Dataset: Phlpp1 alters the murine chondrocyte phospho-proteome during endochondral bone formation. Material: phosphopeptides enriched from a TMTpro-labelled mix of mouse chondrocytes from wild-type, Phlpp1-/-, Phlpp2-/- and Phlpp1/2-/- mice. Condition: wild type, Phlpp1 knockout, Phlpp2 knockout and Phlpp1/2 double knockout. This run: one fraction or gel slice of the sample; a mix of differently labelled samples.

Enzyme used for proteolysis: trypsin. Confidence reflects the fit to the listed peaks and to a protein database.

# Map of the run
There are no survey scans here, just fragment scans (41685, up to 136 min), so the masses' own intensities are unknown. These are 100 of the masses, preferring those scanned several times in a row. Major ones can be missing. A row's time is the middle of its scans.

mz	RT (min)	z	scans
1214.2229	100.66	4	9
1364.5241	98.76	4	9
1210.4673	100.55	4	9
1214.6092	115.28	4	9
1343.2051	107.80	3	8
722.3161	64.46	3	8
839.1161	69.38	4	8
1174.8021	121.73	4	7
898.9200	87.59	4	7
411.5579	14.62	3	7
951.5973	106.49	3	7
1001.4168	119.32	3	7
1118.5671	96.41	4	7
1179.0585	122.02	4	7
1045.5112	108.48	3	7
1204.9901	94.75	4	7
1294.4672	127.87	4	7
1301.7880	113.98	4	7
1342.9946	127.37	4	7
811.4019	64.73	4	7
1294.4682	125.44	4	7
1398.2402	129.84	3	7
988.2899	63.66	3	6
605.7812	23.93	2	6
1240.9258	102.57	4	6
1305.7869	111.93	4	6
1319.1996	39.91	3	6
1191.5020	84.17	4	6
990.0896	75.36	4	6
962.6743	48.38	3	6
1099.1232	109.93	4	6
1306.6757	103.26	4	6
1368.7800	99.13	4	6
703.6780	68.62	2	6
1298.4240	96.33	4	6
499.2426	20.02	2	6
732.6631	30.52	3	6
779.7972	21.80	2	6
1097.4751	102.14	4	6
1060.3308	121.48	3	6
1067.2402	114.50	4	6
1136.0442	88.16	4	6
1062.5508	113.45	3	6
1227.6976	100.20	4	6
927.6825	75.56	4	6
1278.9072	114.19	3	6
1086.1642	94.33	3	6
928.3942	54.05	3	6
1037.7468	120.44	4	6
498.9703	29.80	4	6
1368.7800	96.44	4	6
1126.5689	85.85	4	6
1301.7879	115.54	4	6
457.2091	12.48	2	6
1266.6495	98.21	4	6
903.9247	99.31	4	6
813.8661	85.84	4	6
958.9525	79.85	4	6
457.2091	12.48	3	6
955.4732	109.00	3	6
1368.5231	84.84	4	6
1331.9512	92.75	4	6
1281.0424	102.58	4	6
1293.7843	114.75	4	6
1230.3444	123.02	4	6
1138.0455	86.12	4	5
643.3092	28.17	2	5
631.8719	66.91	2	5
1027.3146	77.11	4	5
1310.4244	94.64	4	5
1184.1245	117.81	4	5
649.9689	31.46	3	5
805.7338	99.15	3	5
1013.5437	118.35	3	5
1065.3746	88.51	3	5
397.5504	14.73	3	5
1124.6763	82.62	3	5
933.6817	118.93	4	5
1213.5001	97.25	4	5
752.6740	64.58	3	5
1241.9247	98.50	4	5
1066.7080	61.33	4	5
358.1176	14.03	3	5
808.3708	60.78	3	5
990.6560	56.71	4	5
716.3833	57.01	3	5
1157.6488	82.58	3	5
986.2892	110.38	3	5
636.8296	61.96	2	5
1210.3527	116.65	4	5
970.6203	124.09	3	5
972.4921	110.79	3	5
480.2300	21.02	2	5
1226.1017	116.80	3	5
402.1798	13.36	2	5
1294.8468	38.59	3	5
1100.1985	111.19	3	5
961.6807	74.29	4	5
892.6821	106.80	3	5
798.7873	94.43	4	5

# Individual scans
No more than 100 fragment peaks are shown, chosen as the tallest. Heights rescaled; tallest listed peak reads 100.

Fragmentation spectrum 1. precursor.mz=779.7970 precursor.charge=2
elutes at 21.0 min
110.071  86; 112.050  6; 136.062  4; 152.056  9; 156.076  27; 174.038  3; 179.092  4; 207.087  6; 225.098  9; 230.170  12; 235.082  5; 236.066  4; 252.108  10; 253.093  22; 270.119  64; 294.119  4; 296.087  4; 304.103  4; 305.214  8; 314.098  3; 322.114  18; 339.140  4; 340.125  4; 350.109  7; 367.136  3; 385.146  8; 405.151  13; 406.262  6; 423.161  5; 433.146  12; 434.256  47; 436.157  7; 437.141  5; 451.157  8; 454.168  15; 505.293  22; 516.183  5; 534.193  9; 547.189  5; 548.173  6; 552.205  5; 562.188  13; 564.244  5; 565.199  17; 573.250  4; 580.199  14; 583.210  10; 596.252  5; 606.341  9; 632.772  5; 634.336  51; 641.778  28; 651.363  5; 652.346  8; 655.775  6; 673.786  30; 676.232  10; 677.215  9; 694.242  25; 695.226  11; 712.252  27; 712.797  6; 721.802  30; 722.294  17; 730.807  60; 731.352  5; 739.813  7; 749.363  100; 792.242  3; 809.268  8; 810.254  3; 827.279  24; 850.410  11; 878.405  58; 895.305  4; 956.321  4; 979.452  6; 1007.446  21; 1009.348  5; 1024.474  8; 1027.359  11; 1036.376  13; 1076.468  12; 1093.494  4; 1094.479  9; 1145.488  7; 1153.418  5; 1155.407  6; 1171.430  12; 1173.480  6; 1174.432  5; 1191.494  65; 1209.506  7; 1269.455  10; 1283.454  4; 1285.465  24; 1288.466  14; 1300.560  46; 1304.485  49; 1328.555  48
Identified fragments:
ion	m/z
H immonium	110.071
y2-H2O	252.108
y2-NH3	253.093
y2	270.119
intact tag	305.214
y3-H2O	367.136
y3	385.146
a1	406.262
b1	434.256
y4-H3PO4	454.168
b2	505.293
y5-H3PO4	583.210
a3	606.341
b3	634.336
y6-H3PO4	712.252
prec-H3PO4²⁺	730.807
b4-H2O	731.352
b4	749.363
y7-H3PO4	827.279
a5	850.410
b5	878.405
y8-H3PO4	956.321
a6	979.452
b6	1007.446
y9-H3PO4	1027.359
b7-H3PO4	1076.468
b8-H3PO4	1191.494
b9-H3PO4	1328.555
Peptide call: [+304.2071]-EAEDEES[+79.9663]DHN 99%
Source protein: Eukaryotic translation initiation factor 4 gamma 1 (Eif4g1, Q6NZJ6)

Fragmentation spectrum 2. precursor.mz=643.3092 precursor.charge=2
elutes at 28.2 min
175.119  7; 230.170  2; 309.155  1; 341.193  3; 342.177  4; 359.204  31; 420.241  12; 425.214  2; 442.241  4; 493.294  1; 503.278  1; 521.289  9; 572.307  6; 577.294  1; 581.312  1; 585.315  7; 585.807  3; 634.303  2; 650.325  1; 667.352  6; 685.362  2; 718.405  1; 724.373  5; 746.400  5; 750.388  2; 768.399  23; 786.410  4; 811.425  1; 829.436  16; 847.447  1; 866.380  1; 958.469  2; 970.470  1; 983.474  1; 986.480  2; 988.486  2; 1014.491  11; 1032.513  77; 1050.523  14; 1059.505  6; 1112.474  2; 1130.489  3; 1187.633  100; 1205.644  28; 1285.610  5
Identified fragments:
ion	m/z
y1	175.119
y3-H2O	341.193
y3-NH3	342.177
y3	359.204
b1	420.241
y4-H3PO4	442.241
a2	493.294
b2-H2O	503.278
b2	521.289
prec-H2O²⁺	634.303
y6-H3PO4	667.352
a4	718.405
b4	746.400
y7-H3PO4	768.399
b5-H3PO4	829.436
y7	866.380
prec	1285.610
Peptide call: [+304.2071]-DTPQT[+79.9663]PSR 95%
Source protein: Serine/arginine repetitive matrix protein 2 (Srrm2, Q8BTI8)

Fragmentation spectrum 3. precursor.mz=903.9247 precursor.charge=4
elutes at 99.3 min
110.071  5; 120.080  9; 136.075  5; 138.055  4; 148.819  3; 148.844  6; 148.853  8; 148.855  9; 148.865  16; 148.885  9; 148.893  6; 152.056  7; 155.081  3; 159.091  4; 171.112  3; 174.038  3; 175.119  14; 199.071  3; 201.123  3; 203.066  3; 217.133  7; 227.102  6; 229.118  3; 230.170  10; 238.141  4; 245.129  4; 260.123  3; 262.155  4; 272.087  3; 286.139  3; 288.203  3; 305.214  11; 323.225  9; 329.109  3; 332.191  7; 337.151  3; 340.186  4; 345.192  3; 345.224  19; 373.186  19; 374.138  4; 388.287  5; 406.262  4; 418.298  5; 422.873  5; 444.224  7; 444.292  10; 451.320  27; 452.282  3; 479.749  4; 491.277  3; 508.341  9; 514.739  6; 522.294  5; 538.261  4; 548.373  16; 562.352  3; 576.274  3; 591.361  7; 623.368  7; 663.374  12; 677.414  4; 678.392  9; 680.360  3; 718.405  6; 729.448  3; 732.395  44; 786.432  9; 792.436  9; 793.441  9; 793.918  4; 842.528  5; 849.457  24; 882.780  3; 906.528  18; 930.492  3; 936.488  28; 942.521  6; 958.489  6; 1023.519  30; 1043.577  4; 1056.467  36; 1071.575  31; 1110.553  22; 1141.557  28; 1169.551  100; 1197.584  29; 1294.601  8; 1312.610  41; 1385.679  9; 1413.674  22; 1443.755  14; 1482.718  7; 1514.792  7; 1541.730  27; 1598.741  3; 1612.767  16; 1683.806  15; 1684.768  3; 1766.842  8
Identified fragments:
ion	m/z
F immonium	120.080
internal GL	171.112
y1	175.119
internal LD-CO	201.123
internal SD	203.066
internal PF-CO	217.133
internal PE	227.102
internal LD	229.118
internal PF	245.129
internal DGL	286.139
y2	288.203
intact tag	305.214
b3²⁺	332.191
internal PEI	340.186
y3	345.224
internal PFQ	373.186
internal PFQA	444.224
y4	444.292
b6-H3PO4²⁺	479.749
b7-H2O²⁺	576.274
y5	591.361
b3	663.374
y6	678.392
b4-H3PO4	732.395
y7	792.436
y8	849.457
y9	936.488
b6-H3PO4	958.489
y10	1023.519
b6	1056.467
b7-H3PO4	1071.575
y11	1110.553
a7	1141.557
b7	1169.551
y12	1197.584
y13-H2O	1294.601
y13	1312.610
a9	1385.679
b9	1413.674
b10-H3PO4	1443.755
y15	1482.718
b11-H3PO4	1514.792
b10	1541.730
b11	1612.767
b12	1683.806
y17	1684.768
b13-H2O	1766.842
Peptide call: [+304.2071]-RSDS[+79.9663]PEIPFQAATGSSDGLDSSSSGNSFVGLR 99%
Source protein: TP53-binding protein 1 (Tp53bp1, P70399)

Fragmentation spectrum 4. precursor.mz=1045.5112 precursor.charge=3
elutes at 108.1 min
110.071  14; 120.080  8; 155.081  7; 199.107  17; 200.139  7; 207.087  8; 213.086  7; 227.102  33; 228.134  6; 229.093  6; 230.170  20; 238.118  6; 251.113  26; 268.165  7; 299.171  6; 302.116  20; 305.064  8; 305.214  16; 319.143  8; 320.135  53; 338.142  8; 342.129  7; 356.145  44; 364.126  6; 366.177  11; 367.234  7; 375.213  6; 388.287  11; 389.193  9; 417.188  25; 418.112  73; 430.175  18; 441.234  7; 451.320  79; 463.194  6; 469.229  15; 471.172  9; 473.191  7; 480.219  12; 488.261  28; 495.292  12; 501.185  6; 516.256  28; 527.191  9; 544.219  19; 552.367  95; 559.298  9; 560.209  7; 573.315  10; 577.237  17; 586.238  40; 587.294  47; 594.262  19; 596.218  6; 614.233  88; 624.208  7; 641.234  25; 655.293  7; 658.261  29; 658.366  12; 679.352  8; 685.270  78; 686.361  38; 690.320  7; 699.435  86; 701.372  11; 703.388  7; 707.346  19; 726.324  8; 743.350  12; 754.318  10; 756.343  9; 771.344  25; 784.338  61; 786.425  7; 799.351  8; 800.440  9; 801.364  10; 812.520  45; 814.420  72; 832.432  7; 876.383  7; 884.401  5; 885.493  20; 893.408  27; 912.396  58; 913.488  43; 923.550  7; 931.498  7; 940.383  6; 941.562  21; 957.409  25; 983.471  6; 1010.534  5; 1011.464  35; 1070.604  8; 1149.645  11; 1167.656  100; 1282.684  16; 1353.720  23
Identified fragments:
ion	m/z
H immonium	110.071
F immonium	120.080
internal PG	155.081
internal PE-CO	199.107
internal VQ-CO	200.139
internal DP	213.086
internal PE	227.102
internal VQ	228.134
internal NN	229.093
b2	251.113
internal PVA	268.165
internal AVQ	299.171
internal PGM[+15.9949]	302.116
internal HS[+79.9663]	305.064
intact tag	305.214
b3-H3PO4	320.135
internal DPE	342.129
internal PEE	356.145
internal S[+79.9663]PV	364.126
internal PVAV	367.234
b4-H3PO4	417.188
b3	418.112
internal PGM[+15.9949]Q	430.175
y1	451.320
internal PEEL	469.229
internal DPEE	471.172
internal PVAVQ	495.292
internal HS[+79.9663]PV	501.185
b5-H3PO4	516.256
internal PGM[+15.9949]QN	544.219
y2	552.367
a5	586.238
b6-H3PO4	587.294
b5-H2O	596.218
b5	614.233
internal PGM[+15.9949]QNN	658.261
b6	685.270
b7-H3PO4	686.361
y3	699.435
a7	756.343
b7	784.338
y4	812.520
b8-H3PO4	814.420
a8	884.401
b8	912.396
b9-H3PO4	913.488
y5-H2O	923.550
y5	941.562
a9	983.471
b10-H3PO4	1010.534
b9	1011.464
y6	1070.604
y7-H2O	1149.645
y7	1167.656
y8	1282.684
y9	1353.720
Peptide call: [+42.0106]-AHS[+79.9663]PVAVQVPGM[+15.9949]QNNIADPEELFTK[+304.2071] 99%
Source protein: Serine/threonine-protein kinase 26 (Stk26, Q99JT2)

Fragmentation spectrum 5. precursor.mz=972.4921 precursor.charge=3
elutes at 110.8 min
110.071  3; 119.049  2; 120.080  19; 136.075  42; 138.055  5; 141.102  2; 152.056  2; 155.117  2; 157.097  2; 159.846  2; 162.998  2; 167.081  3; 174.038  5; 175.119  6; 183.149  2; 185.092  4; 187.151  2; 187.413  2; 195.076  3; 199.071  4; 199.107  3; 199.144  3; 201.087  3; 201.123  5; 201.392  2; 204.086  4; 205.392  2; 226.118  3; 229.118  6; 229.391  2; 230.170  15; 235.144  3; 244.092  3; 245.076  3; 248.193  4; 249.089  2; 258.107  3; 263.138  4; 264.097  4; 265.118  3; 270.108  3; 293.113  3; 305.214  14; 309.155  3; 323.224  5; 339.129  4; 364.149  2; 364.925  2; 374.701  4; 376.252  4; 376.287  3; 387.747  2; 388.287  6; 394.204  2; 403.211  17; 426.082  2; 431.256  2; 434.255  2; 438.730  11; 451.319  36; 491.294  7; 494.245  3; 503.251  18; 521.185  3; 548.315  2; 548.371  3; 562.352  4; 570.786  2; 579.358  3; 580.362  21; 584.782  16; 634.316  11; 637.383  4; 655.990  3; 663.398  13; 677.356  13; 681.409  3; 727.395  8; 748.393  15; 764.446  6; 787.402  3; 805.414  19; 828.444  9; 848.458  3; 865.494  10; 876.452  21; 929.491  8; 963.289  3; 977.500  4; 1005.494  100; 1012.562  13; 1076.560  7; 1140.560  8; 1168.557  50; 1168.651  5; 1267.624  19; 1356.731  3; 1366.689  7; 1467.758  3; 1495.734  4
Identified fragments:
ion	m/z
F immonium	120.080
Y immonium	136.075
internal GV	157.097
internal VV	199.144
internal EA	201.087
internal VE-CO	201.123
internal VE	229.118
internal YV-CO	235.144
internal TM[+15.9949]	249.089
internal GEA	258.107
internal YV	263.138
internal EY-CO	265.118
internal EY	293.113
intact tag	305.214
internal AEY	364.149
y1	451.319
b1	491.294
b2	548.315
y2-H2O	562.352
y2	580.362
y3-CH4SO	663.398
b3	677.356
y3	727.395
b4	748.393
y4-CH4SO	764.446
b5-H2O	787.402
b5	805.414
y4	828.444
a6	848.458
y5-CH4SO	865.494
b6	876.452
y5	929.491
a7	977.500
b7	1005.494
y6-CH4SO	1012.562
y6	1076.560
a8	1140.560
b8	1168.557
y8-CH4SO	1168.651
b9	1267.624
y10-CH4SO	1356.731
b10	1366.689
b11	1495.734
Peptide call: [+304.2071]-WGEAGAEYVVESTGVFTTM[+15.9949]EK[+304.2071] 99%
Source protein: Glyceraldehyde-3-phosphate dehydrogenase (Gapdh, P16858)

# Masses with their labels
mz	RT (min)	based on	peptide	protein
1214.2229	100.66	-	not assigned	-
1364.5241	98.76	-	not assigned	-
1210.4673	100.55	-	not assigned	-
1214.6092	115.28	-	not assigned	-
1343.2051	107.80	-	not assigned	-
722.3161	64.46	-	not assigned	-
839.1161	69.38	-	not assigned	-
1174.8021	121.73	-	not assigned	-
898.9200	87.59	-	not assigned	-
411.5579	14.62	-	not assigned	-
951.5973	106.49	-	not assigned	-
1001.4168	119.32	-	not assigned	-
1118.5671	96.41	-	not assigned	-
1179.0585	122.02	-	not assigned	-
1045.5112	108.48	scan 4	[+42.0106]-AHS[+79.9663]PVAVQVPGM[+15.9949]QNNIADPEELFTK[+304.2071]	Stk26
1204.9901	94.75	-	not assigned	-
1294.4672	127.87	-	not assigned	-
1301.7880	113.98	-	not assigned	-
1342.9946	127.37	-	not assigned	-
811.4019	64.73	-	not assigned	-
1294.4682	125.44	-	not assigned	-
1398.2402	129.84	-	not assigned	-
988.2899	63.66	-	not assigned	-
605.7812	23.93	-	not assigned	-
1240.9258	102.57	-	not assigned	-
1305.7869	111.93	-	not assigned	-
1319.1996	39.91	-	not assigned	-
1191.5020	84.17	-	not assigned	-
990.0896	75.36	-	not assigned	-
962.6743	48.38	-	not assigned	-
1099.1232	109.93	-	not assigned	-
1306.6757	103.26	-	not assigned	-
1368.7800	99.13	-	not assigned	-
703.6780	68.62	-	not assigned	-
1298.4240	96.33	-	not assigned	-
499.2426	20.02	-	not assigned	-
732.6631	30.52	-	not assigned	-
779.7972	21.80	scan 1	[+304.2071]-EAEDEES[+79.9663]DHN	Eif4g1
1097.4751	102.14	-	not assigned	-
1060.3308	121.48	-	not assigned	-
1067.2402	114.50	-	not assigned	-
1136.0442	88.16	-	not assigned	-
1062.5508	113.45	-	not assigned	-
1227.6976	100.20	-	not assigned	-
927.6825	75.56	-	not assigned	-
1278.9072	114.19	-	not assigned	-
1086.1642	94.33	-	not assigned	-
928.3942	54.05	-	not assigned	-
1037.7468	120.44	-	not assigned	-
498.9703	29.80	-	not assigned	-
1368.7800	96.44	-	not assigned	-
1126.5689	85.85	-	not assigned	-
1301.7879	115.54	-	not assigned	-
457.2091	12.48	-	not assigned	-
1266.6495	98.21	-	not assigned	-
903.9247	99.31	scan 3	[+304.2071]-RSDS[+79.9663]PEIPFQAATGSSDGLDSSSSGNSFVGLR	Tp53bp1
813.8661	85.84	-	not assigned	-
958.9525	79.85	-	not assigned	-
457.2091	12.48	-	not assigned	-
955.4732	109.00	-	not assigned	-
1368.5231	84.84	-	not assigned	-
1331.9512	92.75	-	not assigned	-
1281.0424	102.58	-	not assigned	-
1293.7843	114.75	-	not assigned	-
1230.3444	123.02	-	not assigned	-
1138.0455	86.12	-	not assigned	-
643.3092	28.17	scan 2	[+304.2071]-DTPQT[+79.9663]PSR	Srrm2
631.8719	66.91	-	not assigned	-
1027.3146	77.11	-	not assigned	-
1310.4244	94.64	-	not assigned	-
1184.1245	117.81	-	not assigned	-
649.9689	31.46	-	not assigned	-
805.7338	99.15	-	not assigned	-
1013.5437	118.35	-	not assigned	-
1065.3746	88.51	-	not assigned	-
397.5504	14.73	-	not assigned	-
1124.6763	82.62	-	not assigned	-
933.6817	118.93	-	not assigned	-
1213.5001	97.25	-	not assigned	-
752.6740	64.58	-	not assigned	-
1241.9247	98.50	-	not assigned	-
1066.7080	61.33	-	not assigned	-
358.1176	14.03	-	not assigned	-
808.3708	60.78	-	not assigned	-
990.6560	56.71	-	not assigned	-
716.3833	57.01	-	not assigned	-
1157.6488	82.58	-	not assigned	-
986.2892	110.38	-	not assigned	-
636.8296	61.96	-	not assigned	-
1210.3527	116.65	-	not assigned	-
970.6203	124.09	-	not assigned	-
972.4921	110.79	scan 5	[+304.2071]-WGEAGAEYVVESTGVFTTM[+15.9949]EK[+304.2071]	Gapdh
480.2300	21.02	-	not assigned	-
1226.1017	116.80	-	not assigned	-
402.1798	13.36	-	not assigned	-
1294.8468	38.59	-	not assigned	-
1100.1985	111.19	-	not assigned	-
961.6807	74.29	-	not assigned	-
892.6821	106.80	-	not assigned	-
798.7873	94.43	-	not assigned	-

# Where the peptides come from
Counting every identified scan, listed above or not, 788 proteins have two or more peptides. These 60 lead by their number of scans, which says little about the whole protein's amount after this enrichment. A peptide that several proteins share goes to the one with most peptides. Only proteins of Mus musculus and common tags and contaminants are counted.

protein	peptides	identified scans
High mobility group protein HMGI-C (Hmga2, P52927)	3	159
Serine/arginine repetitive matrix protein 2 (Srrm2, Q8BTI8)	54	127
Serine/arginine repetitive matrix protein 1 (Srrm1, Q52KI8)	27	88
AHNAK nucleoprotein (Ahnak, E9Q616)	29	87
Glyceraldehyde-3-phosphate dehydrogenase (Gapdh, P16858)	10	46
ATP-binding cassette sub-family F member 1 (Abcf1, Q6P542)	5	38
Splicing factor 3B subunit 2 (Sf3b2, Q3UJB0)	2	35
Ribosome-binding protein 1 (Rrbp1, Q99PL5)	17	33
Ras GTPase-activating protein-binding protein 1 (G3bp1, P97855)	3	33
Large ribosomal subunit protein P2 (Rplp2, P99027)	2	33
Prelamin-A/C (Lmna, P48678)	12	31
Serine/arginine-rich splicing factor 6 (Srsf6, Q3TWW8)	3	31
Nucleophosmin (Npm1, Q61937)	10	30
STE20/SPS1-related proline-alanine-rich protein kinase (Stk39, Q9Z1W9)	2	27
Serine/arginine-rich splicing factor 3 (Srsf3, P84104)	2	27
Bcl-2-associated transcription factor 1 (Bclaf1, Q8K019)	18	26
TP53-binding protein 1 (Tp53bp1, P70399)	8	26
Heat shock protein HSP 90-beta (Hsp90ab1, P11499)	11	25
Myosin-9 (Myh9, Q8VDD5)	11	24
Serine/arginine-rich splicing factor 2 (Srsf2, Q62093)	3	24
WASH complex subunit 2 (Washc2, Q6PGL7)	8	23
Transformer-2 protein homolog beta (Tra2b, P62996)	6	23
Vimentin (Vim, P20152)	10	22
H2B.U histone 2 (H2bu2, Q9D2U9) (or a close relative)	5	22
Treacle protein (Tcof1, O08784)	4	22
Thyroid hormone receptor-associated protein 3 (Thrap3, Q569Z6)	12	21
Nuclear ubiquitous casein and cyclin-dependent kinase substrate 1 (Nucks1, Q80XU3)	9	21
Apoptotic chromatin condensation inducer in the nucleus (Acin1, Q9JIX8)	11	20
RNA binding motif protein, X-linked-like-1 (Rbmxl1, Q91VM5)	9	20
La-related protein 1 (Larp1, Q6ZQ58)	9	19
Alpha-enolase (Eno1, P17182)	8	19
Cation-independent mannose-6-phosphate receptor (Igf2r, Q07113)	4	19
Erythrocyte membrane protein band 4.1 like 1 (Epb41l1, E9PV14)	8	18
Nucleolar RNA helicase 2 (Ddx21, Q9JIK5)	7	18
Actin, cytoplasmic 2 (Actg1, P63260) (or a close relative)	6	17
Replication factor C subunit 1 (Rfc1, P35601)	6	17
AP2-associated protein kinase 1 (Aak1, Q3UHJ0)	4	17
Acetyl-CoA carboxylase 1 (Acaca, Q5SWU9)	3	17
ATP-dependent RNA helicase A (Dhx9, O70133)	3	17
Collagen alpha-1(II) chain (Col2a1, P28481)	12	16
Synaptopodin (Synpo, Q8CC35)	9	16
Pleckstrin homology-like domain family B member 1 (Phldb1, Q6PDH0)	8	16
Protein NDRG1 (Ndrg1, Q62433)	7	16
Heat shock protein HSP 90-alpha (Hsp90aa1, P07901)	6	16
Eukaryotic translation initiation factor 4 gamma 1 (Eif4g1, Q6NZJ6)	6	16
Transcription elongation factor A protein-like 5 (Tceal5, Q8CCT4)	5	16
Pre-mRNA 3'-end-processing factor FIP1 (Fip1l1, Q9D824)	5	16
Liprin-alpha 1 (Ppfia1, B8QI33)	4	16
RNA-binding protein 39 (Rbm39, Q8VH51)	3	16
Large ribosomal subunit protein uL10 (Rplp0, P14869)	2	16
Alpha-2-HS-glycoprotein (AHSG, P12763, Bos taurus), a common contaminant	6	15
60 kDa heat shock protein, mitochondrial (Hspd1, P63038)	5	15
Myb-binding protein 1A (Mybbp1a, Q7TPV4)	5	15
Histone deacetylase 1 (Hdac1, O09106)	5	15
ATP-dependent RNA helicase DDX42 (Ddx42, Q810A7)	2	15
Filamin-A (Flna, Q8BTM8)	11	14
Protein disulfide-isomerase (P4hb, P09103)	10	14
Talin-1 (Tln1, P26039)	10	14
Endoplasmin (Hsp90b1, P08113)	8	14
Microtubule-associated protein 4 (Map4, P27546)	8	14